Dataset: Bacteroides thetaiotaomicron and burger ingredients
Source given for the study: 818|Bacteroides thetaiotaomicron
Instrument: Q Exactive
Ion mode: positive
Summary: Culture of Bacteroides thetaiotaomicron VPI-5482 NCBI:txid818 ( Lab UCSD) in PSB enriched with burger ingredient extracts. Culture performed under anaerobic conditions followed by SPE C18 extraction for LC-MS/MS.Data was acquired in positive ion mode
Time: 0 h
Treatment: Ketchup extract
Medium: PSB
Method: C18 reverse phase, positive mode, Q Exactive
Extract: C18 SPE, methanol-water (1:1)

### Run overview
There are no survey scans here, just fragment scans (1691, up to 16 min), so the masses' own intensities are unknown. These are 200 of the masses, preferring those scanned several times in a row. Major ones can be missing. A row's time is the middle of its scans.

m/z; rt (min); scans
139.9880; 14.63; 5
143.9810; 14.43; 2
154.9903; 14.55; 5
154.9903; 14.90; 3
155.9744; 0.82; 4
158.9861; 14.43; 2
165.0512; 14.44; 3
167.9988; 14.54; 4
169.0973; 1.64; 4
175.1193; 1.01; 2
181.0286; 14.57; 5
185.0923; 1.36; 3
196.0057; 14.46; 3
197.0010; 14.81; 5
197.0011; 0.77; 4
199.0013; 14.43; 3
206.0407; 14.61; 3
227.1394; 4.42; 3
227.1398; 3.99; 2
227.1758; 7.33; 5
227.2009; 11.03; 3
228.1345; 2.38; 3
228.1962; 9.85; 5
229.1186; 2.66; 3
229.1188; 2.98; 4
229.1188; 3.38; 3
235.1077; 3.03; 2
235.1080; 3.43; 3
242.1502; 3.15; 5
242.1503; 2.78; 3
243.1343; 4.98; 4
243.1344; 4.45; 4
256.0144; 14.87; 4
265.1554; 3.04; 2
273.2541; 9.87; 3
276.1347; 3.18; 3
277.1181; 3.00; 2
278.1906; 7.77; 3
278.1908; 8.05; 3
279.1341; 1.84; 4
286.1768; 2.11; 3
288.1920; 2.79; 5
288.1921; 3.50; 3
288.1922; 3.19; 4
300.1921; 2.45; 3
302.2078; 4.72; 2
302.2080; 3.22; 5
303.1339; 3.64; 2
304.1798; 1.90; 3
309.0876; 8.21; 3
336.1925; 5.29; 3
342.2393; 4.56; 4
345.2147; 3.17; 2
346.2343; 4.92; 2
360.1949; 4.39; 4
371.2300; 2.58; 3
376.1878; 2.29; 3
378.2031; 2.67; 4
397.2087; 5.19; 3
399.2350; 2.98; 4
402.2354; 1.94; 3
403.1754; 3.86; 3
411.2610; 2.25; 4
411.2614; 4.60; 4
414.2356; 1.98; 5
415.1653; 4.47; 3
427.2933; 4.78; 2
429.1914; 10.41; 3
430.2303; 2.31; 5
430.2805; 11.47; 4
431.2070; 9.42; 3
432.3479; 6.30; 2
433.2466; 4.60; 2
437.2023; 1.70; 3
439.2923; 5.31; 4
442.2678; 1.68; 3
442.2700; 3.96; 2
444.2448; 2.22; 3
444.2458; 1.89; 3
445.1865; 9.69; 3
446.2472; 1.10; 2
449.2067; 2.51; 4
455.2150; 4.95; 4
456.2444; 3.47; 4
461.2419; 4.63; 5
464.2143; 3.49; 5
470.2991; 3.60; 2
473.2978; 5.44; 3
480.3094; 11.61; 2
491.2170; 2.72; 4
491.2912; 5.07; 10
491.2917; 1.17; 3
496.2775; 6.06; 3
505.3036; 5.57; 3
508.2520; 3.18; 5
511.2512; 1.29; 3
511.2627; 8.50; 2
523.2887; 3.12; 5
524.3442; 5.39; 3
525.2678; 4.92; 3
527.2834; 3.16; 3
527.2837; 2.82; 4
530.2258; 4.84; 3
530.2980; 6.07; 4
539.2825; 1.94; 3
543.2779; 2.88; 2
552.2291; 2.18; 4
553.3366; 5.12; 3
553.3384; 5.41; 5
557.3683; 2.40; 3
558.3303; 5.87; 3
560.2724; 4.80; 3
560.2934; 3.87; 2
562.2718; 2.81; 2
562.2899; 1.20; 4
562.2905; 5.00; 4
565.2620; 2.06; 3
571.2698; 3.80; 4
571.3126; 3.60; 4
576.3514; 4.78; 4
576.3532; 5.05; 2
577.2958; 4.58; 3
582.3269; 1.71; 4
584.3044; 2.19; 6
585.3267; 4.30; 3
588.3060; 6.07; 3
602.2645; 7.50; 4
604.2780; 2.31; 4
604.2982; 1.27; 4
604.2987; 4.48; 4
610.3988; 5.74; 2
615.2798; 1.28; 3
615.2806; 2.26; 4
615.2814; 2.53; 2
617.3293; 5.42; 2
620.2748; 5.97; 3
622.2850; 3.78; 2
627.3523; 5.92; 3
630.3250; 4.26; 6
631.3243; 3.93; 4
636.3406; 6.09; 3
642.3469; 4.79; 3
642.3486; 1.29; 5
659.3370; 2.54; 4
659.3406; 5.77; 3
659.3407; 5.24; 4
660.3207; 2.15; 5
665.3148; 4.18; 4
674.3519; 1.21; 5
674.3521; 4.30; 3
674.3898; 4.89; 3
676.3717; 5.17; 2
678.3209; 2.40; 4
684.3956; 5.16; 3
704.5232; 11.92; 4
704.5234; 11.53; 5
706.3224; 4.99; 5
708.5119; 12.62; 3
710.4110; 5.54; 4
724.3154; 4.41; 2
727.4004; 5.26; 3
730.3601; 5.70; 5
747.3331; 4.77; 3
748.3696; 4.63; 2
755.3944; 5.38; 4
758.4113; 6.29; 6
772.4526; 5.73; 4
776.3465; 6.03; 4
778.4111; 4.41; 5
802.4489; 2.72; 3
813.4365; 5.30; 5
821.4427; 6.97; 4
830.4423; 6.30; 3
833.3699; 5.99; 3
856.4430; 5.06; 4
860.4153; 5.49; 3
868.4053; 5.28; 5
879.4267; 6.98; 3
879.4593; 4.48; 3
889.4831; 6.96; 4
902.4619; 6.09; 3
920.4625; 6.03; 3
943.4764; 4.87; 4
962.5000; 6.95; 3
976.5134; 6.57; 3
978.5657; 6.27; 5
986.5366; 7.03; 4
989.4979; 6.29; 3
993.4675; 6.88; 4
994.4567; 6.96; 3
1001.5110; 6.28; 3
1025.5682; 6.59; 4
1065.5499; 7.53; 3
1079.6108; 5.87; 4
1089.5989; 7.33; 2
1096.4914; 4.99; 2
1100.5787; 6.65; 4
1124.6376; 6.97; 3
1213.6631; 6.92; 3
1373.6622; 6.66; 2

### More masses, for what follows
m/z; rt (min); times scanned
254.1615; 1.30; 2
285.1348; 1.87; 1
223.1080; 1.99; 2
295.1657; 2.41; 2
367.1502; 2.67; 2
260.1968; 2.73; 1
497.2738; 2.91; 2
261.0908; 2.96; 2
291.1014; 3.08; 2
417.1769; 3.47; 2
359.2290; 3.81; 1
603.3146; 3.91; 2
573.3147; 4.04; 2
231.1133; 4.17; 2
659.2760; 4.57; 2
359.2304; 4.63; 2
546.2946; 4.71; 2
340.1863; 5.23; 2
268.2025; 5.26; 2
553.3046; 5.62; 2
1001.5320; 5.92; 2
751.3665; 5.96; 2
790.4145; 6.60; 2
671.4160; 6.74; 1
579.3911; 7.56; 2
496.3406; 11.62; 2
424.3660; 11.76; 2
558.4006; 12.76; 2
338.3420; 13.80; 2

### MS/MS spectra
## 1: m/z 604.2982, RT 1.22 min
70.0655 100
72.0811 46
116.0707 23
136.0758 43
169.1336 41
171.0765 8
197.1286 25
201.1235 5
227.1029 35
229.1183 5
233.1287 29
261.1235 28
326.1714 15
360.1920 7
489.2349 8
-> [M+H]+ of C29H41N5O9; a weak lead is beta-casochemotide-1, CC(C)C(NC(=O)C1CCCN1C(=O)C(N)Cc1ccc(O)cc1)C(=O)NC(CCC(=O)O)C(=O)N1CCCC1C(=O)O or something close to it. Estimated probability 0.53. Class: Polypeptides.
Candidates for C29H41N5O9 [M+H]+, with the chance of each:
  beta-casochemotide-1, CC(C)C(NC(=O)C1CCCN1C(=O)C(N)Cc1ccc(O)cc1)C(=O)NC(CCC(=O)O)C(=O)N1CCCC1C(=O)O 45%
  something else 55%
Peaks:
  70.0655: C4H8N+
  72.0811: C4H10N+
  116.0707: C5H10NO2+
  136.0758: C8H10NO+
  169.1336: C9H17N2O+
  171.0765: C7H11N2O3+
  197.1286: C10H17N2O2+
  201.1235: C9H17N2O3+
  227.1029: C10H15N2O4+
  229.1183: C10H17N2O4+
  233.1287: C13H17N2O2+
  261.1235: C14H17N2O3+
  326.1714: C15H24N3O5+
  360.1920: C19H26N3O4+
  489.2349: C24H33N4O7+

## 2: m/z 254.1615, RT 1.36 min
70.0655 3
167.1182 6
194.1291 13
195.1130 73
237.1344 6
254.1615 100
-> [M+H]+ of C11H19N5O2; a weak lead is Verpacamide A, NC(N)=NCCCC1NC(=O)C2CCCN2C1=O or something close to it. Estimated probability 0.60. Class: Carboxylic acids and derivatives.
Peaks:
  70.0655: C4H8N+
  167.1182: C9H15N2O+ (loss of C2H5N3O)
  194.1291: C10H16N3O+ (loss of CH4N2O)
  195.1130: C10H15N2O2+ (loss of CH5N3)
  237.1344: C11H17N4O2+ (loss of NH3)
  254.1615: C11H20N5O2+ precursor

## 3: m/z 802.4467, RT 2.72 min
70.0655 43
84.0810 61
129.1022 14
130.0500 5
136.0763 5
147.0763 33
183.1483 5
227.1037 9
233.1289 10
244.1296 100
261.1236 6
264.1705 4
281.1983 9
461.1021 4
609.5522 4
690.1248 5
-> [M+H]+ of C38H59N9O10; probably CC(NC(=O)C(N)CCCCN)C(=O)NC(C(=O)N1CCCC1C(=O)NC(Cc1ccc(O)cc1)C(=O)N1CCCC1C(=O)NC(CCC(N)=O)C(=O)O)C(C)C or a near isomer. Estimated probability 0.71. Class: Carboxylic acids and derivatives.
Peaks:
  70.0655: C4H8N+
  84.0810: C5H10N+
  129.1022: C6H13N2O+
  130.0500: C5H8NO3+
  136.0763: C8H10NO+
  147.0763: C5H11N2O3+
  233.1289: C13H17N2O2+
  244.1296: C10H18N3O4+
  261.1236: C14H17N2O3+
  264.1705: C14H22N3O2+
  281.1983: C14H25N4O2+

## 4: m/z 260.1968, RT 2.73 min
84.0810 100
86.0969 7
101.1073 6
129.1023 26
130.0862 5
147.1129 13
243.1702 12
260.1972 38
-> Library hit: H-Lys-Leu-OH; C12H25N3O3; [M+H]+; C(CC(C)C)(NC(=O)C(N)CCCCN)C(=O)O. The isomer Lysyl-Isoleucine (CCC(C)C(NC(=O)C(N)CCCCN)C(=O)O) fits about as well. Class: Carboxylic acids and derivatives.
Peaks:
  84.0810: C5H10N+
  86.0969: C5H12N+
  101.1073: C5H13N2+
  129.1023: C6H13N2O+
  130.0862: C6H12NO2+
  147.1129: C6H15N2O2+
  243.1702: C12H23N2O3+ (loss of NH3)
  260.1972: C12H26N3O3+ precursor

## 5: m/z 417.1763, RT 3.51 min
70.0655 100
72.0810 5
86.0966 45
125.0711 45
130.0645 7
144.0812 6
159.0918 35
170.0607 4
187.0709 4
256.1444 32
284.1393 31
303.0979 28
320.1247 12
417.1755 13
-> [M+H]+ of C20H24N4O6; probably O=C(O)CC(NC(=O)C(Cc1c[nH]c2ccccc12)NC(=O)C1CCCN1)C(=O)O or a near isomer. Estimated probability 0.73. Class: Peptidomimetics.
Peaks:
  70.0655: C4H8N+
  72.0810: C4H10N+
  86.0966: C5H12N+
  125.0711: C6H9N2O+
  130.0645: C9H8N+
  144.0812: C10H10N+
  159.0918: C10H11N2+
  170.0607: C11H8NO+
  187.0709: C7H11N2O4+
  256.1444: C15H18N3O+
  284.1393: C16H18N3O2+
  303.0979: C15H15N2O5+
  320.1247: C15H18N3O5+ (loss of C5H7NO)
  417.1755: C20H25N4O6+ precursor

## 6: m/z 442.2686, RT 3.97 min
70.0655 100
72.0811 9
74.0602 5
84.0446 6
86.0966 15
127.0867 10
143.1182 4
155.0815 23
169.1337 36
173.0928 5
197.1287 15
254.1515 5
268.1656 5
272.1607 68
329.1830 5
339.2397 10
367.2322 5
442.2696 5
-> [M+H]+ of C20H35N5O6; a weak lead is CCC(C)C(N)C(=O)N1CCCC1C(=O)NCC(=O)NC(C(=O)NCC(=O)O)C(C)C or something close to it. Estimated probability 0.51. Class: Polypeptides.
Peaks:
  70.0655: C4H8N+
  72.0811: C4H10N+
  74.0602: C3H8NO+
  84.0446: C4H6NO+
  86.0966: C5H12N+
  127.0867: C6H11N2O+
  143.1182: C7H15N2O+
  155.0815: C7H11N2O2+
  169.1337: C9H17N2O+
  173.0928: C7H13N2O3+
  197.1287: C10H17N2O2+
  268.1656: C13H22N3O3+
  272.1607: C12H22N3O4+
  329.1830: C14H25N4O5+
  339.2397: C17H31N4O3+
  442.2696: C20H36N5O6+ precursor

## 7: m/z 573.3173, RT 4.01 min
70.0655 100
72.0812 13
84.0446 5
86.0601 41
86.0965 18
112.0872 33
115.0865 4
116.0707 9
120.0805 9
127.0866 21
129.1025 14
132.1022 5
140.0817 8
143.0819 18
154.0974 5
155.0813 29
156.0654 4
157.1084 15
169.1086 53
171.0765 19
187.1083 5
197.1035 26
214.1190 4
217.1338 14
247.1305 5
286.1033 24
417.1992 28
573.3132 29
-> [M+H]+ of C27H40N8O6; a weak lead is NC(N)=NCCCC(N)C(=O)NCC(=O)N1CCCC1C(=O)NC(Cc1ccccc1)C(=O)N1CCCC1C(=O)O or something close to it. Estimated probability 0.52.
Candidates for C27H40N8O6 [M+H]+, with the chance of each:
  NC(N)=NCCCC(N)C(=O)NCC(=O)N1CCCC1C(=O)NC(Cc1ccccc1)C(=O)N1CCCC1C(=O)O 42%
  something else 58%
Peaks:
  70.0655: C4H8N+
  72.0812: C4H10N+
  84.0446: C4H6NO+
  86.0601: C4H8NO+
  86.0965: C5H12N+
  112.0872: C5H10N3+
  115.0865: C5H11N2O+
  116.0707: C5H10NO2+
  120.0805: C8H10N+
  127.0866: C6H11N2O+
  129.1025: C6H13N2O+
  132.1022: C6H14NO2+
  140.0817: C6H10N3O+
  143.0819: C6H11N2O2+
  154.0974: C7H12N3O+
  155.0813: C7H11N2O2+
  156.0654: C7H10NO3+
  157.1084: C6H13N4O+
  169.1086: C7H13N4O+
  171.0765: C7H11N2O3+
  187.1083: C8H15N2O3+
  197.1035: C8H13N4O2+
  214.1190: C9H16N3O3+
  217.1338: C13H17N2O+
  247.1305: C11H15N6O+
  286.1033: C11H16N3O6+
  417.1992: C18H25N8O4+
  573.3132: C27H41N8O6+ precursor

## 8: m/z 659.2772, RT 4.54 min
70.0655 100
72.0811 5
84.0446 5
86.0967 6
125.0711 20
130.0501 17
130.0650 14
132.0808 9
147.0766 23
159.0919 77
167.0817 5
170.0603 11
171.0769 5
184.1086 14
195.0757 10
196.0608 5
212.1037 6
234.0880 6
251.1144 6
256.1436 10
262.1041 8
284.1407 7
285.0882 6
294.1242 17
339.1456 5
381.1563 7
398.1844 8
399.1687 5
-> [M+H]+ of C29H38N8O10; probably NC(=O)CCC(NC(=O)C(CC(=O)O)NC(=O)C(Cc1c[nH]c2ccccc12)NC(=O)C1CCCN1C(=O)C(N)CC(N)=O)C(=O)O or a near isomer. Estimated probability 0.75. Class: Polypeptides.
Peaks:
  70.0655: C4H8N+
  72.0811: C4H10N+
  84.0446: C4H6NO+
  86.0967: C5H12N+
  125.0711: C6H9N2O+
  130.0501: C5H8NO3+
  130.0650: C9H8N+
  132.0808: C9H10N+
  147.0766: C5H11N2O3+
  159.0919: C10H11N2+
  167.0817: C8H11N2O2+
  170.0603: C11H8NO+
  171.0769: C7H11N2O3+
  184.1086: C8H14N3O2+
  195.0757: C7H9N5O2+•
  196.0608: C9H10NO4+
  212.1037: C9H14N3O3+
  234.0880: C11H12N3O3+
  251.1144: C11H15N4O3+
  256.1436: C13H16N6+•
  294.1242: C17H16N3O2+

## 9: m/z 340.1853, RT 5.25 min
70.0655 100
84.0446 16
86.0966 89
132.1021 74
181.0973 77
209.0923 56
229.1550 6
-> [M+H]+ of C16H25N3O5; a weak lead is CCC(C)C(NC(=O)C1CCC(=O)N1)C(=O)N1CCCC1C(=O)O or something close to it. Estimated probability 0.51.
Candidates for C16H25N3O5 [M+H]+, with the chance of each:
  CCC(C)C(NC(=O)C1CCC(=O)N1)C(=O)N1CCCC1C(=O)O 6%
  CC(C)CC(NC(=O)C1CCCN1C(=O)C1CCC(=O)N1)C(=O)O (in silico) 3%
  CCC(C)C(NC(=O)C1CCCN1C(=O)C1CCC(=O)N1)C(=O)O (in silico) 3%
  something else 88%
Peaks:
  70.0655: C4H8N+
  84.0446: C4H6NO+
  86.0966: C5H12N+
  132.1021: C6H14NO2+
  181.0973: C9H13N2O2+
  209.0923: C10H13N2O3+
  229.1550: C11H21N2O3+

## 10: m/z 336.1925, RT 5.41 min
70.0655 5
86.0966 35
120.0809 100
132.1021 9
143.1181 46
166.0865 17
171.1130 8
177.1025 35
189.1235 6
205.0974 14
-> [M+H]+ of C17H25N3O4; a weak lead is Gly-Leu-Phe, CC(C)CC(NC(=O)CN)C(=O)NC(Cc1ccccc1)C(=O)O or something close to it. Estimated probability 0.52. Class: Carboxylic acids and derivatives.
Candidates for C17H25N3O4 [M+H]+, with the chance of each:
  Gly-Leu-Phe, CC(C)CC(NC(=O)CN)C(=O)NC(Cc1ccccc1)C(=O)O 29%
  Gly-Phe-Leu, CC(C)CC(NC(=O)C(Cc1ccccc1)NC(=O)CN)C(=O)O 5%
  Gly-Phe-Ile, CCC(C)C(NC(=O)C(Cc1ccccc1)NC(=O)CN)C(=O)O 5%
  Gly-Ile-Phe, CCC(C)C(NC(=O)CN)C(=O)NC(Cc1ccccc1)C(=O)O 5%
  something else 56%
Peaks:
  70.0655: C4H8N+
  86.0966: C5H12N+
  120.0809: C8H10N+
  132.1021: C6H14NO2+
  143.1181: C7H15N2O+
  166.0865: C9H12NO2+
  171.1130: C8H15N2O2+
  177.1025: C10H13N2O+
  189.1235: C8H17N2O3+
  205.0974: C11H13N2O2+

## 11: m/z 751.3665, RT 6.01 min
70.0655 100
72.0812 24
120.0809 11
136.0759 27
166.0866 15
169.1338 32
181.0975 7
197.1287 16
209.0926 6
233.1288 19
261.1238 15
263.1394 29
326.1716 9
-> [M+H]+ of C38H50N6O10; a weak lead is CC(C)C(NC(=O)C1CCCN1C(=O)C(N)Cc1ccc(O)cc1)C(=O)NC(CCC(=O)O)C(=O)N1CCCC1C(=O)NC(Cc1ccccc1)C(=O)O or something close to it. Estimated probability 0.63. Class: Carboxylic acids and derivatives.
Peaks:
  70.0655: C4H8N+
  72.0812: C4H10N+
  120.0809: C8H10N+
  136.0759: C8H10NO+
  166.0866: C9H12NO2+
  169.1338: C9H17N2O+
  181.0975: C9H13N2O2+
  197.1287: C10H17N2O2+
  209.0926: C10H13N2O3+
  233.1288: C13H17N2O2+
  261.1238: C14H17N2O3+
  263.1394: C14H19N2O3+
  326.1716: C15H24N3O5+

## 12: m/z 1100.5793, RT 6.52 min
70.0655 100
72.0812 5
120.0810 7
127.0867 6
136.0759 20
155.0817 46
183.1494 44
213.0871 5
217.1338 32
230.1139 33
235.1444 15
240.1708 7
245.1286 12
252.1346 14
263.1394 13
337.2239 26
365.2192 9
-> [M+H]+ of C55H77N11O13; a weak lead is CCC(C)C(NC(=O)C1CCCN1C(=O)CNC(=O)C1CCCN1C(=O)C(Cc1ccccc1)NC(=O)C1CCCN1C(=O)C(Cc1ccc(O)cc1)NC(=O)C(N)C(C)C)C(=O)N1CCCC1C(=O)NC(CC(N)=O)C(=O)O or something close to it. Estimated probability 0.56. Class: Carboxylic acids and derivatives.
Peaks:
  70.0655: C4H8N+
  72.0812: C4H10N+
  120.0810: C8H10N+
  127.0867: C6H11N2O+
  136.0759: C8H10NO+
  155.0817: C7H11N2O2+
  183.1494: C10H19N2O+
  213.0871: C9H13N2O4+
  217.1338: C13H17N2O+
  230.1139: C9H16N3O4+
  235.1444: C13H19N2O2+
  240.1708: C12H22N3O2+
  245.1286: C14H17N2O2+
  252.1346: C12H18N3O3+
  263.1394: C14H19N2O3+
  337.2239: C17H29N4O3+

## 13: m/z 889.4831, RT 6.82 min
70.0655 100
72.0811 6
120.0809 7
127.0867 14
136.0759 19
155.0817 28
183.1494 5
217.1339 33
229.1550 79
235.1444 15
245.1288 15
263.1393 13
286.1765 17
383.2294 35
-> [M+H]+ of C46H64N8O10; a weak lead is CCC(C)C(NC(=O)C1CCCN1C(=O)CNC(=O)C1CCCN1C(=O)C(Cc1ccccc1)NC(=O)C1CCCN1C(=O)C(Cc1ccc(O)cc1)NC(=O)C(N)C(C)C)C(=O)O or something close to it. Estimated probability 0.52. Class: Carboxylic acids and derivatives.
Candidates for C46H64N8O10 [M+H]+, with the chance of each:
  CCC(C)C(NC(=O)C1CCCN1C(=O)CNC(=O)C1CCCN1C(=O)C(Cc1ccccc1)NC(=O)C1CCCN1C(=O)C(Cc1ccc(O)cc1)NC(=O)C(N)C(C)C)C(=O)O 23%
  CCC(C)C(NC(=O)C1CCCN1C(=O)CNC(=O)C1CCCN1C(=O)C(Cc1ccccc1)NC(=O)C1CCCN1C(=O)C(NC(=O)C(N)Cc1ccc(O)cc1)C(C)C)C(=O)O (in silico) 3%
  something else 74%
Peaks:
  70.0655: C4H8N+
  72.0811: C4H10N+
  120.0809: C8H10N+
  127.0867: C6H11N2O+
  136.0759: C8H10NO+
  155.0817: C7H11N2O2+
  183.1494: C10H19N2O+
  217.1339: C13H17N2O+
  229.1550: C11H21N2O3+
  235.1444: C13H19N2O2+
  245.1288: C14H17N2O2+
  263.1393: C14H19N2O3+
  286.1765: C13H24N3O4+

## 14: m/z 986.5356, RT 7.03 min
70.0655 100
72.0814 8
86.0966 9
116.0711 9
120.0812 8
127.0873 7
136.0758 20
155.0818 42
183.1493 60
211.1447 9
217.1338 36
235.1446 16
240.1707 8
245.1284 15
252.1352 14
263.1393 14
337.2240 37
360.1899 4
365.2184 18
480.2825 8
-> [M+H]+ of C51H71N9O11; a weak lead is CCC(C)C(NC(=O)C1CCCN1C(=O)CNC(=O)C1CCCN1C(=O)C(Cc1ccccc1)NC(=O)C1CCCN1C(=O)C(Cc1ccc(O)cc1)NC(=O)C(N)C(C)C)C(=O)N1CCCC1C(=O)O or something close to it. Estimated probability 0.52.
Candidates for C51H71N9O11 [M+H]+, with the chance of each:
  CCC(C)C(NC(=O)C1CCCN1C(=O)CNC(=O)C1CCCN1C(=O)C(Cc1ccccc1)NC(=O)C1CCCN1C(=O)C(Cc1ccc(O)cc1)NC(=O)C(N)C(C)C)C(=O)N1CCCC1C(=O)O 35%
  something else 65%
Peaks:
  70.0655: C4H8N+
  72.0814: C4H10N+
  86.0966: C5H12N+
  116.0711: C5H10NO2+
  120.0812: C8H10N+
  127.0873: C6H11N2O+
  136.0758: C8H10NO+
  155.0818: C7H11N2O2+
  183.1493: C10H19N2O+
  211.1447: C11H19N2O2+
  217.1338: C13H17N2O+
  235.1446: C13H19N2O2+
  240.1707: C12H22N3O2+
  245.1284: C14H17N2O2+
  252.1352: C12H18N3O3+
  263.1393: C14H19N2O3+
  337.2240: C17H29N4O3+
  360.1899: C15H22N9O2+

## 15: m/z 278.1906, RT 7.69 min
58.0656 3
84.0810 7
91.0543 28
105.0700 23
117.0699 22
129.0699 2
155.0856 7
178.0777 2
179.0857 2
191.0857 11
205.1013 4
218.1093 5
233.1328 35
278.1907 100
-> [M+H]+, C20H23N, CN(C)CCC=C1c2ccccc2CCc2ccccc21, Amitriptyline [level 2]. Class: Dibenzocycloheptenes.
Peaks:
  58.0656: C3H8N+ dimethyliminium
  84.0810: C5H10N+
  91.0543: C7H7+ benzyl/tropylium
  105.0700: C8H9+
  117.0699: C9H9+
  129.0699: C10H9+
  155.0856: C12H11+
  179.0857: C14H11+ (loss of C6H13N)
  191.0857: C15H11+ (loss of C5H13N)
  205.1013: C16H13+ from *C=C1c2ccccc2CCc2ccccc21
  218.1093: C17H14+•
  233.1328: C18H17+ (loss of C2H7N)
  278.1907: C20H24N+ precursor

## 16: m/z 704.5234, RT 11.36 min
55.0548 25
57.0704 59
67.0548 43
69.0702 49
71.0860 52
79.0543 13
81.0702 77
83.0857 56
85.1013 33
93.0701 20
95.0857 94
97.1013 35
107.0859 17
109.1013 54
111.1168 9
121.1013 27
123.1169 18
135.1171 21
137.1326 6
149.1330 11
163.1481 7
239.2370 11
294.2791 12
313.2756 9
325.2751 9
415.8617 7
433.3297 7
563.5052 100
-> [M+H]+ of PE 33:1, C38H74NO8P (rule-based lipid annotation). Only the total of carbons and double bonds is known.
Peaks:
  55.0548: C4H7+
  57.0704: C4H9+
  67.0548: C5H7+
  69.0702: C5H9+
  71.0860: C5H11+
  79.0543: C6H7+
  81.0702: C6H9+
  83.0857: C6H11+
  85.1013: C6H13+
  93.0701: C7H9+
  95.0857: C7H11+
  97.1013: C7H13+
  107.0859: C8H11+
  109.1013: C8H13+
  111.1168: C8H15+
  121.1013: C9H13+
  123.1169: C9H15+
  135.1171: C10H15+
  137.1326: C10H17+
  149.1330: C11H17+
  163.1481: C12H19+
  239.2370: C16H31O+
  294.2791: C19H36NO+
  325.2751: C20H37O3+
  563.5052: C36H67O4+

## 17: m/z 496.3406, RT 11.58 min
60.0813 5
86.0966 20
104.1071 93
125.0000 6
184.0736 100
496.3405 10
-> [M+H]+ of LPC 16:0, C24H50NO7P (rule-based lipid annotation). Branching and the place of the chain on the backbone are not determined.
Peaks:
  60.0813: C3H10N+
  86.0966: C5H12N+
  104.1071: C5H14NO+
  125.0000: C2H6O4P+
  184.0736: C5H15NO4P+
  496.3405: C24H51NO7P+ precursor

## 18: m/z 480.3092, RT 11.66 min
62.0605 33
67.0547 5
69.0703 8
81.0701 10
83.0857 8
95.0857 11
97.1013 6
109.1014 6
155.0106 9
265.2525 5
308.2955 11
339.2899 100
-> lysophosphatidylethanolamine; LPE 18:1; C23H46NO7P; [M+H]+. Double-bond position and branching are not determined.
Peaks:
  62.0605: C2H8NO+
  67.0547: C5H7+
  69.0703: C5H9+
  81.0701: C6H9+
  83.0857: C6H11+
  95.0857: C7H11+
  97.1013: C7H13+
  109.1014: C8H13+
  155.0106: C3H8O5P+
  265.2525: C18H33O+
  308.2955: C20H38NO+
  339.2899: C21H39O3+

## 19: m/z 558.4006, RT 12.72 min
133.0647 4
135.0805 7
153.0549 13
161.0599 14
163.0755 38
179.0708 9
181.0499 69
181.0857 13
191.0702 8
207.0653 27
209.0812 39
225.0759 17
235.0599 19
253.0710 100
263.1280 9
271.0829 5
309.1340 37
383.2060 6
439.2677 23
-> [M+NH4]+ of C30H52O8; a weak lead is tetrapentyl cyclohexane-1,2,4,5-tetracarboxylate, CCCCCOC(=O)C1CC(C(=O)OCCCCC)C(C(=O)OCCCCC)CC1C(=O)OCCCCC or something close to it. Estimated probability 0.51. Class: Carboxylic acids and derivatives.
Peaks:
  133.0647: C9H9O+
  135.0805: C9H11O+
  153.0549: C8H9O3+
  161.0599: C10H9O2+
  163.0755: C10H11O2+
  179.0708: C10H11O3+
  181.0499: C9H9O4+
  181.0857: C10H13O3+
  191.0702: C11H11O3+
  207.0653: C11H11O4+
  209.0812: C11H13O4+
  225.0759: C11H13O5+
  235.0599: C12H11O5+
  253.0710: C12H13O6+
  263.1280: C15H19O4+

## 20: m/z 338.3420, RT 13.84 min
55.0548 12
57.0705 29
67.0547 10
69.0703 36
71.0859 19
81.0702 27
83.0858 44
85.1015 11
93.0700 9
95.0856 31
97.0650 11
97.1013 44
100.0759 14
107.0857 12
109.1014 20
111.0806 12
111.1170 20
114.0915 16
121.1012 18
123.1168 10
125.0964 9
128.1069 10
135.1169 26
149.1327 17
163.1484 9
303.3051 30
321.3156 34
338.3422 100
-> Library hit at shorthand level: FA 22:1 amide | C22H43NO | [M+H]+. Belongs to fatty acid amide.
Peaks:
  55.0548: C4H7+
  57.0705: C4H9+
  67.0547: C5H7+
  69.0703: C5H9+
  71.0859: C5H11+
  81.0702: C6H9+
  83.0858: C6H11+
  85.1015: C6H13+
  93.0700: C7H9+
  95.0856: C7H11+
  97.0650: C6H9O+
  97.1013: C7H13+
  100.0759: C5H10NO+
  107.0857: C8H11+
  109.1014: C8H13+
  111.0806: C7H11O+
  111.1170: C8H15+
  114.0915: C6H12NO+
  121.1012: C9H13+
  123.1168: C9H15+
  125.0964: C8H13O+
  128.1069: C7H14NO+
  135.1169: C10H15+
  149.1327: C11H17+
  163.1484: C12H19+
  303.3051: C22H39+ (loss of H2O + NH3)
  321.3156: C22H41O+ (loss of NH3)
  338.3422: C22H44NO+ precursor

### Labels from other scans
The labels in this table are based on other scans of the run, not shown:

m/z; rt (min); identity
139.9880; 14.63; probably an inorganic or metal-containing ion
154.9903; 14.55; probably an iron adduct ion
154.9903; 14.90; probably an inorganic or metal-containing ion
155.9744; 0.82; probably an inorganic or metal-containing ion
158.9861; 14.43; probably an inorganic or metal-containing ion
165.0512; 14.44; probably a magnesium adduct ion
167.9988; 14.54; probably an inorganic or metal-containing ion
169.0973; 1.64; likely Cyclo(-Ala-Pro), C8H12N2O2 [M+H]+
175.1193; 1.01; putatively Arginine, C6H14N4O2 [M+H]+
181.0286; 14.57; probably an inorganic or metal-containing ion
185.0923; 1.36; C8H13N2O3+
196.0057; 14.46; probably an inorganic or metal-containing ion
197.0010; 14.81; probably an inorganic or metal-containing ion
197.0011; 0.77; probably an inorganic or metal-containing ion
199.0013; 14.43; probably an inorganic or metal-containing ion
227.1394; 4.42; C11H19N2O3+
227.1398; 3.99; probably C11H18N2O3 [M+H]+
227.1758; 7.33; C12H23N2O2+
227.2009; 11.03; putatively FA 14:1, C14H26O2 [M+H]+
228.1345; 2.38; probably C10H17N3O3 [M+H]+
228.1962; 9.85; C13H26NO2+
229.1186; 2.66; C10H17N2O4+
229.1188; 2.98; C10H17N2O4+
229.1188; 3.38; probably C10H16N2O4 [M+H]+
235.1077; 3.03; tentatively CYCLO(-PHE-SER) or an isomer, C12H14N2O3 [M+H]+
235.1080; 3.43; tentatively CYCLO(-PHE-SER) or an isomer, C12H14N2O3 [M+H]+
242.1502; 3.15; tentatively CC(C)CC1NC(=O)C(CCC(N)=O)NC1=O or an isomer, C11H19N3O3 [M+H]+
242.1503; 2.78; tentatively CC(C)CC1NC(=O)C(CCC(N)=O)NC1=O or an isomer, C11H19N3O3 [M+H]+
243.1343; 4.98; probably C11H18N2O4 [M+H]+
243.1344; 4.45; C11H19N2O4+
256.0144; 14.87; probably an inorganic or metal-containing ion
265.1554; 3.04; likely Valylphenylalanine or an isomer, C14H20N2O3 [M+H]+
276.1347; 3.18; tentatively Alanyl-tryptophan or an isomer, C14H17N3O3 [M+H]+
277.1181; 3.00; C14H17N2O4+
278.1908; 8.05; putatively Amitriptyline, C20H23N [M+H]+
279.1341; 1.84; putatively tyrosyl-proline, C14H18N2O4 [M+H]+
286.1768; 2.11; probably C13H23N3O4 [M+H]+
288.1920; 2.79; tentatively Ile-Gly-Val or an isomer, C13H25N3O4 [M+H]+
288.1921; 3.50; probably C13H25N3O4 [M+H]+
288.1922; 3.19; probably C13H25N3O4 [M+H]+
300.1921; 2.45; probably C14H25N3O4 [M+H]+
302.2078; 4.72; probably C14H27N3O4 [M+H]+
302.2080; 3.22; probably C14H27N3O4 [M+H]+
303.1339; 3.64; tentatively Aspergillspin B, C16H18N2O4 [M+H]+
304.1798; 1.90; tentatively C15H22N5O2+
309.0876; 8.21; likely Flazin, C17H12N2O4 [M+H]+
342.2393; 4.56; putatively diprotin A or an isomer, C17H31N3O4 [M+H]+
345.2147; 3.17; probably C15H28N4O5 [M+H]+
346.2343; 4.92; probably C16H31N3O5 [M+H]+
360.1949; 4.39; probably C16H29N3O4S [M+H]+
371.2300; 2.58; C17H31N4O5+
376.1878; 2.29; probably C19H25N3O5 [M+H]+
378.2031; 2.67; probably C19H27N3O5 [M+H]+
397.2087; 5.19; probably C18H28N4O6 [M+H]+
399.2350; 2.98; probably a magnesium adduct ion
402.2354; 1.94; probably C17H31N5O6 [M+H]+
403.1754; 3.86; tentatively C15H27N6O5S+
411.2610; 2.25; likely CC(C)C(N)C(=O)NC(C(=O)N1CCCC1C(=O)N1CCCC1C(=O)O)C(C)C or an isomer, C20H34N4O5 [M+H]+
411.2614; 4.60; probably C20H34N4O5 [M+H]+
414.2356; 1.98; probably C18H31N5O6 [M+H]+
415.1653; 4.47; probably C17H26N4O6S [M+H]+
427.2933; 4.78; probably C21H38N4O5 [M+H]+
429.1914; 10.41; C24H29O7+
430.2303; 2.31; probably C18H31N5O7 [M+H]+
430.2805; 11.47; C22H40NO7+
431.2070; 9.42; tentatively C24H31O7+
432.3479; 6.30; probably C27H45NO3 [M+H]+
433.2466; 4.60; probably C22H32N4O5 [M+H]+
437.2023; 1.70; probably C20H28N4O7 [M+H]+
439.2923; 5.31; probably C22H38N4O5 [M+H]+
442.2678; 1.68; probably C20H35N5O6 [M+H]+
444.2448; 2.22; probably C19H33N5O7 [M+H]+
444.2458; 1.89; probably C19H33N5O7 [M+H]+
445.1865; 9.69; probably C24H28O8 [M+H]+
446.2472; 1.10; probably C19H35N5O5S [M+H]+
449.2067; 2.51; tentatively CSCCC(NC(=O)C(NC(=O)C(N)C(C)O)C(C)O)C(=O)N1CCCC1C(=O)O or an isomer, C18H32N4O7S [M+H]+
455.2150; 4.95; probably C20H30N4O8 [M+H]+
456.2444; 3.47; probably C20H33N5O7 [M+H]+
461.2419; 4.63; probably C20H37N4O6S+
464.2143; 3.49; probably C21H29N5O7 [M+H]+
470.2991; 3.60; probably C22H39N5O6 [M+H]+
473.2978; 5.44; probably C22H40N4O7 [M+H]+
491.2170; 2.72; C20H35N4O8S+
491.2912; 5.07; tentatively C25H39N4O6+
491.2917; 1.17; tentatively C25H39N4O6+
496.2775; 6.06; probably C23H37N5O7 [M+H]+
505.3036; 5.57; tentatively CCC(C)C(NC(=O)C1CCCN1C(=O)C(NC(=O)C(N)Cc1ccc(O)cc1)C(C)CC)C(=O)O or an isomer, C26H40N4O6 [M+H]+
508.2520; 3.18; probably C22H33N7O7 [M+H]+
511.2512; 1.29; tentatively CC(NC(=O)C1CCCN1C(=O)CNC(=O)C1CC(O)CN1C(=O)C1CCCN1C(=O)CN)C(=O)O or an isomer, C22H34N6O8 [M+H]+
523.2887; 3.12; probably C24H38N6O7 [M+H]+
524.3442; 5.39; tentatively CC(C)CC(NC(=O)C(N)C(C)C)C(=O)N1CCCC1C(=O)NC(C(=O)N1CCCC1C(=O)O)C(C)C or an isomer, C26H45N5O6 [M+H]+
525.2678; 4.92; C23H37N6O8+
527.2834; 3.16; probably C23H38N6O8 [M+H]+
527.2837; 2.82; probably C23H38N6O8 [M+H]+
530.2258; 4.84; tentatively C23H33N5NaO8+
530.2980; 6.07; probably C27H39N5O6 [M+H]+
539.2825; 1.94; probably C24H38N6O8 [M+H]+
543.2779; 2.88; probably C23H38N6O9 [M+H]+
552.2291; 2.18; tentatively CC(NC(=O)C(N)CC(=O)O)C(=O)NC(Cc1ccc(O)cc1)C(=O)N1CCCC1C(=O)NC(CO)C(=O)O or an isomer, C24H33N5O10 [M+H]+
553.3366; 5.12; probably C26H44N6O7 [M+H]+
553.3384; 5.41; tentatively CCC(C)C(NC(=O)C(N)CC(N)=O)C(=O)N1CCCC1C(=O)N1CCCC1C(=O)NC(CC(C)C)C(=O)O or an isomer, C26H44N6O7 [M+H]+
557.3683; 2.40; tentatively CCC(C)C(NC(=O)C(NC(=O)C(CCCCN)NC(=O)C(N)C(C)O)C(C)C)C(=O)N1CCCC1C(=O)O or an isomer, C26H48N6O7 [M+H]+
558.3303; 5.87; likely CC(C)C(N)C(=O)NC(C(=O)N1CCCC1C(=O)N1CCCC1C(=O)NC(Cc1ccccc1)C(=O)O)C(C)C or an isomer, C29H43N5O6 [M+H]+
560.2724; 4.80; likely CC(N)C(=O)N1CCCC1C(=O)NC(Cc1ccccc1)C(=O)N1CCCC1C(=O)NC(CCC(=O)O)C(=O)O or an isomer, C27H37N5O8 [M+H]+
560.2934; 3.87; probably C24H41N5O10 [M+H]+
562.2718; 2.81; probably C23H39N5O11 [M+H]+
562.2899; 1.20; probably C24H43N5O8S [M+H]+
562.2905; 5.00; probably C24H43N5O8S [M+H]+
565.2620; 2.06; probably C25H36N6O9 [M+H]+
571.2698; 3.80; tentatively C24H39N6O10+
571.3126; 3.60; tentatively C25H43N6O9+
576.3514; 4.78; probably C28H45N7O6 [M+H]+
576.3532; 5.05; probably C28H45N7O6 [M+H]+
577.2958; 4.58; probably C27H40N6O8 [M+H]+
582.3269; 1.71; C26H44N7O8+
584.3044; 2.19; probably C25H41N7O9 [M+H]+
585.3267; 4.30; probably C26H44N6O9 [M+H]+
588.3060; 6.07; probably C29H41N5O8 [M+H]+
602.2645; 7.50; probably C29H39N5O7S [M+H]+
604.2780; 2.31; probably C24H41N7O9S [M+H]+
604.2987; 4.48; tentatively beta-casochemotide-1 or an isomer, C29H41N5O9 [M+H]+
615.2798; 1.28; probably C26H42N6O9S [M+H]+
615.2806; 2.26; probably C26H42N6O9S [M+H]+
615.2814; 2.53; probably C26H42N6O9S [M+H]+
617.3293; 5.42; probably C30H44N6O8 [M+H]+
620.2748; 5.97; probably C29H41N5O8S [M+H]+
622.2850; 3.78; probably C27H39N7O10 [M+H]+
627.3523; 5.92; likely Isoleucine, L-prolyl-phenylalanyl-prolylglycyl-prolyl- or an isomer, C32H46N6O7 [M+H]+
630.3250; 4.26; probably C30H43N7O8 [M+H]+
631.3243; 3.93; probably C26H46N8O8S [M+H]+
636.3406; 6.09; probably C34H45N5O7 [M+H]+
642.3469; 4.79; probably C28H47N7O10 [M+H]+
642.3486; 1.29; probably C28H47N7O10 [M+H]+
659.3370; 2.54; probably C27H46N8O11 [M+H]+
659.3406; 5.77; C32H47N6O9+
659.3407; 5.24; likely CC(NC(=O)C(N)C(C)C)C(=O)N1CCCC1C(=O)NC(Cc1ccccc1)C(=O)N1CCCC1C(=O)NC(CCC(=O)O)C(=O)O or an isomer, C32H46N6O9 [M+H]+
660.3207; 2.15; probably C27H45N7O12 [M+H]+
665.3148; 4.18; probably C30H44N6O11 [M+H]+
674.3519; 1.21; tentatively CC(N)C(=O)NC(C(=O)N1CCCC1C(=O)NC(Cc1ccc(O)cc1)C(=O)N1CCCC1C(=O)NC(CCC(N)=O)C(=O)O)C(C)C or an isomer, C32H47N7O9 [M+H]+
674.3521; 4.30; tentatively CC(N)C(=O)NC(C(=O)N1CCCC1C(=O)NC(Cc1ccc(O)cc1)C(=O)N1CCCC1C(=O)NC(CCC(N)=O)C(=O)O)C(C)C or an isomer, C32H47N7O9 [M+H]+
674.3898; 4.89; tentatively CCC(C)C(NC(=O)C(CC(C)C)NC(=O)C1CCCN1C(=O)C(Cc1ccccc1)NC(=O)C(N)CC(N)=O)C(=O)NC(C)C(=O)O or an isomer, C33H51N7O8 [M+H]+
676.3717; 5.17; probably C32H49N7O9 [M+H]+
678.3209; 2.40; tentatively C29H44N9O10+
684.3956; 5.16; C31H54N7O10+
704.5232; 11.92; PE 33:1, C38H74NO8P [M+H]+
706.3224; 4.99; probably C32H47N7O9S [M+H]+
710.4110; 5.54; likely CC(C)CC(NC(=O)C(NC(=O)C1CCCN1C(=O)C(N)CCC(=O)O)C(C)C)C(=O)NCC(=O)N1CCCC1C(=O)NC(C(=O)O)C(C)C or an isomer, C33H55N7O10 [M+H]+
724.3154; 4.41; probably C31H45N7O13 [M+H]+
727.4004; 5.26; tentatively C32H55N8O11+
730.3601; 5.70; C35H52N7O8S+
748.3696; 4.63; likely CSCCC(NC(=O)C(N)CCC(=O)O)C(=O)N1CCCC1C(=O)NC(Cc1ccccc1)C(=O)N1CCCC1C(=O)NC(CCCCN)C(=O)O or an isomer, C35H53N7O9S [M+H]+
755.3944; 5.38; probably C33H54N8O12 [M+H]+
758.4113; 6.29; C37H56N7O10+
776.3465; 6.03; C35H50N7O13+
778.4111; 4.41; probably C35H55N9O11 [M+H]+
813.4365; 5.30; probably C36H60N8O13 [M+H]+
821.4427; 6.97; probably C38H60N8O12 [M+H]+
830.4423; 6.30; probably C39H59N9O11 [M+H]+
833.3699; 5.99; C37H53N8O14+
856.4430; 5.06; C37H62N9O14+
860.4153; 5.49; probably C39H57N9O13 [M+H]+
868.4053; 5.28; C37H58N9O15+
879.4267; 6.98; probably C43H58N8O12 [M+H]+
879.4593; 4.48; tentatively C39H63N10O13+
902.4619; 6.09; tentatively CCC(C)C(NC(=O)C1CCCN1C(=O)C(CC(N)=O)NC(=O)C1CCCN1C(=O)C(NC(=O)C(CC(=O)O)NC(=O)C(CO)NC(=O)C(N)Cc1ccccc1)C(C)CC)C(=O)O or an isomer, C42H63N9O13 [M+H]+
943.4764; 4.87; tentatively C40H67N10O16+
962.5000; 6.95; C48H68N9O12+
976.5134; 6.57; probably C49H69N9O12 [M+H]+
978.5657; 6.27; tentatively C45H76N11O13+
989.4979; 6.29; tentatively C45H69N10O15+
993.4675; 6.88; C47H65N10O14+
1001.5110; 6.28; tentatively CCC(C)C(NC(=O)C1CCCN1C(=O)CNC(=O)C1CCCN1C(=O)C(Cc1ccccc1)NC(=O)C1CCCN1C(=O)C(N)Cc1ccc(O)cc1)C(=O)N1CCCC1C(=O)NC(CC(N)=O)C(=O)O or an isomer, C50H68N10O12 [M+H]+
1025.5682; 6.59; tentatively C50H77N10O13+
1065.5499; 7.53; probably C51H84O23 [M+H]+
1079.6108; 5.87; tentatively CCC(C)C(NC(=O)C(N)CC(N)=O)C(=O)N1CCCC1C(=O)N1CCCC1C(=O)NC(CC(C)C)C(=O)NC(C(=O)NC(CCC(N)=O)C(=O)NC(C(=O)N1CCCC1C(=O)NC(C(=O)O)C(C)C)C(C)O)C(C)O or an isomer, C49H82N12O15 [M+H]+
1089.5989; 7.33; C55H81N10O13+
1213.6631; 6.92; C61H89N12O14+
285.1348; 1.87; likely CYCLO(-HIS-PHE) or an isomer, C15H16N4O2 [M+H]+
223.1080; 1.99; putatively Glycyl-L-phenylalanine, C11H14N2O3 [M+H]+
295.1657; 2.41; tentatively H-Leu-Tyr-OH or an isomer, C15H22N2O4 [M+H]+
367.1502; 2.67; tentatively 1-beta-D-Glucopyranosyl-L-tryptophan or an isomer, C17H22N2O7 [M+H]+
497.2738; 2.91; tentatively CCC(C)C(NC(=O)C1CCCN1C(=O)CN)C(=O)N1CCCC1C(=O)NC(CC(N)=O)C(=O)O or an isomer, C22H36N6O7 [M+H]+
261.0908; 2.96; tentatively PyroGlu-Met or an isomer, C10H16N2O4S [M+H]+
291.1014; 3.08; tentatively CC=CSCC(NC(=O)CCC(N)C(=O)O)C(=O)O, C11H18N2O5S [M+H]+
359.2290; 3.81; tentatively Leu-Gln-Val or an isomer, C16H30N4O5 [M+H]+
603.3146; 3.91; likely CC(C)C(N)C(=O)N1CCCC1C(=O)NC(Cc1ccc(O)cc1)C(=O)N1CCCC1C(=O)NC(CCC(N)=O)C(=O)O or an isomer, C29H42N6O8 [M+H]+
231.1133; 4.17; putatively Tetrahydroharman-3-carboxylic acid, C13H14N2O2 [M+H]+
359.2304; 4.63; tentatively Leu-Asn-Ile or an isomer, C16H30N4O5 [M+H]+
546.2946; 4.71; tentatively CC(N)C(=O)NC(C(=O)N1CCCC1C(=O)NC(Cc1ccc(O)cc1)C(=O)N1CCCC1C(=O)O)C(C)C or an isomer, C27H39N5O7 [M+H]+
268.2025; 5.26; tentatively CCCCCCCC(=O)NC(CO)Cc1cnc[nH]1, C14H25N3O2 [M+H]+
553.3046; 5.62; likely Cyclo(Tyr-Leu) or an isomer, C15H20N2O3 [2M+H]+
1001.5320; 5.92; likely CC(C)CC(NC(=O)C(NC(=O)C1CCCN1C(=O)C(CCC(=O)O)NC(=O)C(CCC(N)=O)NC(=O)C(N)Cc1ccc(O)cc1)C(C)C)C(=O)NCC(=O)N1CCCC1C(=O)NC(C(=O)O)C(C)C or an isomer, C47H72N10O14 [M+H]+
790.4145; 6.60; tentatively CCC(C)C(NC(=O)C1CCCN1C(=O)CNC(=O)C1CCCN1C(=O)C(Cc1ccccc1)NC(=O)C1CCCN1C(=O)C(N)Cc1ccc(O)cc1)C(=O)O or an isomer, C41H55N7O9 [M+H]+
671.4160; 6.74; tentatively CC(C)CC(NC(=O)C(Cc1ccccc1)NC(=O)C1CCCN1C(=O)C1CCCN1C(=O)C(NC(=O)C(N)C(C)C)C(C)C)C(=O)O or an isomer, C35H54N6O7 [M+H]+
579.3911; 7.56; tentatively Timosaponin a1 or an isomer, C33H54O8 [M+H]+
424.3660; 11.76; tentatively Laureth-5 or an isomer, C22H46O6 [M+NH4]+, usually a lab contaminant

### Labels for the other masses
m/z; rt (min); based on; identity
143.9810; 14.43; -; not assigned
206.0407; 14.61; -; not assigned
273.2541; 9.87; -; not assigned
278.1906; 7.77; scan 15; putatively Amitriptyline, C20H23N [M+H]+
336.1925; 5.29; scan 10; tentatively Gly-Leu-Phe or an isomer, C17H25N3O4 [M+H]+
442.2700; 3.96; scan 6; tentatively CCC(C)C(N)C(=O)N1CCCC1C(=O)NCC(=O)NC(C(=O)NCC(=O)O)C(C)C or an isomer, C20H35N5O6 [M+H]+
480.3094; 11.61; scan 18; LPE 18:1, C23H46NO7P [M+H]+
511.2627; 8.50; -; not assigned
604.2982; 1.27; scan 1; tentatively beta-casochemotide-1 or an isomer, C29H41N5O9 [M+H]+
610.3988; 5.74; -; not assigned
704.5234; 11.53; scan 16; PE 33:1, C38H74NO8P [M+H]+
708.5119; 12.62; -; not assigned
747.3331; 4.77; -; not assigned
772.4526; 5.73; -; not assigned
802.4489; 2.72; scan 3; likely CC(NC(=O)C(N)CCCCN)C(=O)NC(C(=O)N1CCCC1C(=O)NC(Cc1ccc(O)cc1)C(=O)N1CCCC1C(=O)NC(CCC(N)=O)C(=O)O)C(C)C or an isomer, C38H59N9O10 [M+H]+
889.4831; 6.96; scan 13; tentatively CCC(C)C(NC(=O)C1CCCN1C(=O)CNC(=O)C1CCCN1C(=O)C(Cc1ccccc1)NC(=O)C1CCCN1C(=O)C(Cc1ccc(O)cc1)NC(=O)C(N)C(C)C)C(=O)O or an isomer, C46H64N8O10 [M+H]+
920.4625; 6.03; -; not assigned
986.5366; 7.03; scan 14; tentatively CCC(C)C(NC(=O)C1CCCN1C(=O)CNC(=O)C1CCCN1C(=O)C(Cc1ccccc1)NC(=O)C1CCCN1C(=O)C(Cc1ccc(O)cc1)NC(=O)C(N)C(C)C)C(=O)N1CCCC1C(=O)O or an isomer, C51H71N9O11 [M+H]+
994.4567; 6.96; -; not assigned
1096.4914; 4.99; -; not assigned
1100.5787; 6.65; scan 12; tentatively CCC(C)C(NC(=O)C1CCCN1C(=O)CNC(=O)C1CCCN1C(=O)C(Cc1ccccc1)NC(=O)C1CCCN1C(=O)C(Cc1ccc(O)cc1)NC(=O)C(N)C(C)C)C(=O)N1CCCC1C(=O)NC(CC(N)=O)C(=O)O or an isomer, C55H77N11O13 [M+H]+
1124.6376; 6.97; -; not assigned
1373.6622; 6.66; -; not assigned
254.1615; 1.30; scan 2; tentatively Verpacamide A or an isomer, C11H19N5O2 [M+H]+
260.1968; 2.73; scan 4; putatively H-Lys-Leu-OH or an isomer, C12H25N3O3 [M+H]+
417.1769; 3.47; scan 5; likely O=C(O)CC(NC(=O)C(Cc1c[nH]c2ccccc12)NC(=O)C1CCCN1)C(=O)O or an isomer, C20H24N4O6 [M+H]+
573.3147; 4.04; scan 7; tentatively NC(N)=NCCCC(N)C(=O)NCC(=O)N1CCCC1C(=O)NC(Cc1ccccc1)C(=O)N1CCCC1C(=O)O or an isomer, C27H40N8O6 [M+H]+
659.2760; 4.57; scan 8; likely NC(=O)CCC(NC(=O)C(CC(=O)O)NC(=O)C(Cc1c[nH]c2ccccc12)NC(=O)C1CCCN1C(=O)C(N)CC(N)=O)C(=O)O or an isomer, C29H38N8O10 [M+H]+
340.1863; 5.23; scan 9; tentatively CCC(C)C(NC(=O)C1CCC(=O)N1)C(=O)N1CCCC1C(=O)O or an isomer, C16H25N3O5 [M+H]+
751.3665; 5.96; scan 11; tentatively CC(C)C(NC(=O)C1CCCN1C(=O)C(N)Cc1ccc(O)cc1)C(=O)NC(CCC(=O)O)C(=O)N1CCCC1C(=O)NC(Cc1ccccc1)C(=O)O or an isomer, C38H50N6O10 [M+H]+
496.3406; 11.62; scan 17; LPC 16:0, C24H50NO7P [M+H]+
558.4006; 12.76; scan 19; tentatively tetrapentyl cyclohexane-1,2,4,5-tetracarboxylate or an isomer, C30H52O8 [M+NH4]+, usually a lab contaminant
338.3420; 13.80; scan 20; putatively FA 22:1 amide, C22H43NO [M+H]+, usually a lab contaminant

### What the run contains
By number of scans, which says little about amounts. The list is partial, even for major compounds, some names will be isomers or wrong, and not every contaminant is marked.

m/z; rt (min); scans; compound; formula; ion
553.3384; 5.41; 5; tentatively CCC(C)C(NC(=O)C(N)CC(N)=O)C(=O)N1CCCC1C(=O)N1CCCC1C(=O)NC(CC(C)C)C(=O)O or an isomer; C26H44N6O7; [M+H]+
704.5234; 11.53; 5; PE 33:1; C38H74NO8P; [M+H]+
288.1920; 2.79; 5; tentatively Ile-Gly-Val or an isomer; C13H25N3O4; [M+H]+
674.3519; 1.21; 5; tentatively CC(N)C(=O)NC(C(=O)N1CCCC1C(=O)NC(Cc1ccc(O)cc1)C(=O)N1CCCC1C(=O)NC(CCC(N)=O)C(=O)O)C(C)C or an isomer; C32H47N7O9; [M+H]+
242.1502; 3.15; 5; tentatively CC(C)CC1NC(=O)C(CCC(N)=O)NC1=O or an isomer; C11H19N3O3; [M+H]+
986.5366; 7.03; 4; tentatively CCC(C)C(NC(=O)C1CCCN1C(=O)CNC(=O)C1CCCN1C(=O)C(Cc1ccccc1)NC(=O)C1CCCN1C(=O)C(Cc1ccc(O)cc1)NC(=O)C(N)C(C)C)C(=O)N1CCCC1C(=O)O or an isomer; C51H71N9O11; [M+H]+
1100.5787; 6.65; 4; tentatively CCC(C)C(NC(=O)C1CCCN1C(=O)CNC(=O)C1CCCN1C(=O)C(Cc1ccccc1)NC(=O)C1CCCN1C(=O)C(Cc1ccc(O)cc1)NC(=O)C(N)C(C)C)C(=O)N1CCCC1C(=O)NC(CC(N)=O)C(=O)O or an isomer; C55H77N11O13; [M+H]+
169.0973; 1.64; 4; likely Cyclo(-Ala-Pro); C8H12N2O2; [M+H]+
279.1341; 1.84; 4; putatively tyrosyl-proline; C14H18N2O4; [M+H]+
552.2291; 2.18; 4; tentatively CC(NC(=O)C(N)CC(=O)O)C(=O)NC(Cc1ccc(O)cc1)C(=O)N1CCCC1C(=O)NC(CO)C(=O)O or an isomer; C24H33N5O10; [M+H]+
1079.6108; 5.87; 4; tentatively CCC(C)C(NC(=O)C(N)CC(N)=O)C(=O)N1CCCC1C(=O)N1CCCC1C(=O)NC(CC(C)C)C(=O)NC(C(=O)NC(CCC(N)=O)C(=O)NC(C(=O)N1CCCC1C(=O)NC(C(=O)O)C(C)C)C(C)O)C(C)O or an isomer; C49H82N12O15; [M+H]+
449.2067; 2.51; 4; tentatively CSCCC(NC(=O)C(NC(=O)C(N)C(C)O)C(C)O)C(=O)N1CCCC1C(=O)O or an isomer; C18H32N4O7S; [M+H]+
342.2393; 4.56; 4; putatively diprotin A or an isomer; C17H31N3O4; [M+H]+
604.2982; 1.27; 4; tentatively beta-casochemotide-1 or an isomer; C29H41N5O9; [M+H]+
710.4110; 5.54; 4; likely CC(C)CC(NC(=O)C(NC(=O)C1CCCN1C(=O)C(N)CCC(=O)O)C(C)C)C(=O)NCC(=O)N1CCCC1C(=O)NC(C(=O)O)C(C)C or an isomer; C33H55N7O10; [M+H]+
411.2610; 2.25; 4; likely CC(C)C(N)C(=O)NC(C(=O)N1CCCC1C(=O)N1CCCC1C(=O)O)C(C)C or an isomer; C20H34N4O5; [M+H]+
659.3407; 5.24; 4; likely CC(NC(=O)C(N)C(C)C)C(=O)N1CCCC1C(=O)NC(Cc1ccccc1)C(=O)N1CCCC1C(=O)NC(CCC(=O)O)C(=O)O or an isomer; C32H46N6O9; [M+H]+
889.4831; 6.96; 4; tentatively CCC(C)C(NC(=O)C1CCCN1C(=O)CNC(=O)C1CCCN1C(=O)C(Cc1ccccc1)NC(=O)C1CCCN1C(=O)C(Cc1ccc(O)cc1)NC(=O)C(N)C(C)C)C(=O)O or an isomer; C46H64N8O10; [M+H]+
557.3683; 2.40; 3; tentatively CCC(C)C(NC(=O)C(NC(=O)C(CCCCN)NC(=O)C(N)C(C)O)C(C)C)C(=O)N1CCCC1C(=O)O or an isomer; C26H48N6O7; [M+H]+
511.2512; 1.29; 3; tentatively CC(NC(=O)C1CCCN1C(=O)CNC(=O)C1CC(O)CN1C(=O)C1CCCN1C(=O)CN)C(=O)O or an isomer; C22H34N6O8; [M+H]+
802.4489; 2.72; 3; likely CC(NC(=O)C(N)CCCCN)C(=O)NC(C(=O)N1CCCC1C(=O)NC(Cc1ccc(O)cc1)C(=O)N1CCCC1C(=O)NC(CCC(N)=O)C(=O)O)C(C)C or an isomer; C38H59N9O10; [M+H]+
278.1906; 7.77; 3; putatively Amitriptyline; C20H23N; [M+H]+
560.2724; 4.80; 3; likely CC(N)C(=O)N1CCCC1C(=O)NC(Cc1ccccc1)C(=O)N1CCCC1C(=O)NC(CCC(=O)O)C(=O)O or an isomer; C27H37N5O8; [M+H]+
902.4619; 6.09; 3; tentatively CCC(C)C(NC(=O)C1CCCN1C(=O)C(CC(N)=O)NC(=O)C1CCCN1C(=O)C(NC(=O)C(CC(=O)O)NC(=O)C(CO)NC(=O)C(N)Cc1ccccc1)C(C)CC)C(=O)O or an isomer; C42H63N9O13; [M+H]+
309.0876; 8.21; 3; likely Flazin; C17H12N2O4; [M+H]+
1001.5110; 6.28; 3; tentatively CCC(C)C(NC(=O)C1CCCN1C(=O)CNC(=O)C1CCCN1C(=O)C(Cc1ccccc1)NC(=O)C1CCCN1C(=O)C(N)Cc1ccc(O)cc1)C(=O)N1CCCC1C(=O)NC(CC(N)=O)C(=O)O or an isomer; C50H68N10O12; [M+H]+
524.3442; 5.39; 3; tentatively CC(C)CC(NC(=O)C(N)C(C)C)C(=O)N1CCCC1C(=O)NC(C(=O)N1CCCC1C(=O)O)C(C)C or an isomer; C26H45N5O6; [M+H]+
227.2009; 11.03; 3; putatively FA 14:1; C14H26O2; [M+H]+
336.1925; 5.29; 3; tentatively Gly-Leu-Phe or an isomer; C17H25N3O4; [M+H]+
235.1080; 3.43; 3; tentatively CYCLO(-PHE-SER) or an isomer; C12H14N2O3; [M+H]+
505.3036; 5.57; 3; tentatively CCC(C)C(NC(=O)C1CCCN1C(=O)C(NC(=O)C(N)Cc1ccc(O)cc1)C(C)CC)C(=O)O or an isomer; C26H40N4O6; [M+H]+
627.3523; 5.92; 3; likely Isoleucine, L-prolyl-phenylalanyl-prolylglycyl-prolyl- or an isomer; C32H46N6O7; [M+H]+
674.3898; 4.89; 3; tentatively CCC(C)C(NC(=O)C(CC(C)C)NC(=O)C1CCCN1C(=O)C(Cc1ccccc1)NC(=O)C(N)CC(N)=O)C(=O)NC(C)C(=O)O or an isomer; C33H51N7O8; [M+H]+
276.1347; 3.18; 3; tentatively Alanyl-tryptophan or an isomer; C14H17N3O3; [M+H]+
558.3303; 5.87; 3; likely CC(C)C(N)C(=O)NC(C(=O)N1CCCC1C(=O)N1CCCC1C(=O)NC(Cc1ccccc1)C(=O)O)C(C)C or an isomer; C29H43N5O6; [M+H]+
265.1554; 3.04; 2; likely Valylphenylalanine or an isomer; C14H20N2O3; [M+H]+
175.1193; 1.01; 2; putatively Arginine; C6H14N4O2; [M+H]+
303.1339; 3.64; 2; tentatively Aspergillspin B; C16H18N2O4; [M+H]+
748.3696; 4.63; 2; likely CSCCC(NC(=O)C(N)CCC(=O)O)C(=O)N1CCCC1C(=O)NC(Cc1ccccc1)C(=O)N1CCCC1C(=O)NC(CCCCN)C(=O)O or an isomer; C35H53N7O9S; [M+H]+
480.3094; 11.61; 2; LPE 18:1; C23H46NO7P; [M+H]+
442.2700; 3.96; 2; tentatively CCC(C)C(N)C(=O)N1CCCC1C(=O)NCC(=O)NC(C(=O)NCC(=O)O)C(C)C or an isomer; C20H35N5O6; [M+H]+
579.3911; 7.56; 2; tentatively Timosaponin a1 or an isomer; C33H54O8; [M+H]+
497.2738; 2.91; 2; tentatively CCC(C)C(NC(=O)C1CCCN1C(=O)CN)C(=O)N1CCCC1C(=O)NC(CC(N)=O)C(=O)O or an isomer; C22H36N6O7; [M+H]+
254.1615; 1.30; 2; tentatively Verpacamide A or an isomer; C11H19N5O2; [M+H]+
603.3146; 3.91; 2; likely CC(C)C(N)C(=O)N1CCCC1C(=O)NC(Cc1ccc(O)cc1)C(=O)N1CCCC1C(=O)NC(CCC(N)=O)C(=O)O or an isomer; C29H42N6O8; [M+H]+
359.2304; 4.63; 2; tentatively Leu-Asn-Ile or an isomer; C16H30N4O5; [M+H]+
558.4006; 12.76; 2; tentatively tetrapentyl cyclohexane-1,2,4,5-tetracarboxylate or an isomer, usually a lab contaminant; C30H52O8; [M+NH4]+
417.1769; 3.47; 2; likely O=C(O)CC(NC(=O)C(Cc1c[nH]c2ccccc12)NC(=O)C1CCCN1)C(=O)O or an isomer; C20H24N4O6; [M+H]+
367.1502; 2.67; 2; tentatively 1-beta-D-Glucopyranosyl-L-tryptophan or an isomer; C17H22N2O7; [M+H]+
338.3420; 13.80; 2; putatively FA 22:1 amide, usually a lab contaminant; C22H43NO; [M+H]+
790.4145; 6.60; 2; tentatively CCC(C)C(NC(=O)C1CCCN1C(=O)CNC(=O)C1CCCN1C(=O)C(Cc1ccccc1)NC(=O)C1CCCN1C(=O)C(N)Cc1ccc(O)cc1)C(=O)O or an isomer; C41H55N7O9; [M+H]+
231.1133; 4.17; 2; putatively Tetrahydroharman-3-carboxylic acid; C13H14N2O2; [M+H]+
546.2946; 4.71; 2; tentatively CC(N)C(=O)NC(C(=O)N1CCCC1C(=O)NC(Cc1ccc(O)cc1)C(=O)N1CCCC1C(=O)O)C(C)C or an isomer; C27H39N5O7; [M+H]+
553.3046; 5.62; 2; likely Cyclo(Tyr-Leu) or an isomer; C15H20N2O3; [2M+H]+
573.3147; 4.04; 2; tentatively NC(N)=NCCCC(N)C(=O)NCC(=O)N1CCCC1C(=O)NC(Cc1ccccc1)C(=O)N1CCCC1C(=O)O or an isomer; C27H40N8O6; [M+H]+
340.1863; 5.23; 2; tentatively CCC(C)C(NC(=O)C1CCC(=O)N1)C(=O)N1CCCC1C(=O)O or an isomer; C16H25N3O5; [M+H]+
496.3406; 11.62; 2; LPC 16:0; C24H50NO7P; [M+H]+
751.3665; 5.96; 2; tentatively CC(C)C(NC(=O)C1CCCN1C(=O)C(N)Cc1ccc(O)cc1)C(=O)NC(CCC(=O)O)C(=O)N1CCCC1C(=O)NC(Cc1ccccc1)C(=O)O or an isomer; C38H50N6O10; [M+H]+
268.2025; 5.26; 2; tentatively CCCCCCCC(=O)NC(CO)Cc1cnc[nH]1; C14H25N3O2; [M+H]+
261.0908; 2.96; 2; tentatively PyroGlu-Met or an isomer; C10H16N2O4S; [M+H]+
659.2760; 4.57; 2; likely NC(=O)CCC(NC(=O)C(CC(=O)O)NC(=O)C(Cc1c[nH]c2ccccc12)NC(=O)C1CCCN1C(=O)C(N)CC(N)=O)C(=O)O or an isomer; C29H38N8O10; [M+H]+
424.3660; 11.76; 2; tentatively Laureth-5 or an isomer, usually a lab contaminant; C22H46O6; [M+NH4]+
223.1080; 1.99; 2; putatively Glycyl-L-phenylalanine; C11H14N2O3; [M+H]+
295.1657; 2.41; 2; tentatively H-Leu-Tyr-OH or an isomer; C15H22N2O4; [M+H]+
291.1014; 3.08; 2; tentatively CC=CSCC(NC(=O)CCC(N)C(=O)O)C(=O)O; C11H18N2O5S; [M+H]+
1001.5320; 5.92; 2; likely CC(C)CC(NC(=O)C(NC(=O)C1CCCN1C(=O)C(CCC(=O)O)NC(=O)C(CCC(N)=O)NC(=O)C(N)Cc1ccc(O)cc1)C(C)C)C(=O)NCC(=O)N1CCCC1C(=O)NC(C(=O)O)C(C)C or an isomer; C47H72N10O14; [M+H]+
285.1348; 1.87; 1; likely CYCLO(-HIS-PHE) or an isomer; C15H16N4O2; [M+H]+
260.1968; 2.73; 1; putatively H-Lys-Leu-OH or an isomer; C12H25N3O3; [M+H]+
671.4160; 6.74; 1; tentatively CC(C)CC(NC(=O)C(Cc1ccccc1)NC(=O)C1CCCN1C(=O)C1CCCN1C(=O)C(NC(=O)C(N)C(C)C)C(C)C)C(=O)O or an isomer; C35H54N6O7; [M+H]+
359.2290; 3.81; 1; tentatively Leu-Gln-Val or an isomer; C16H30N4O5; [M+H]+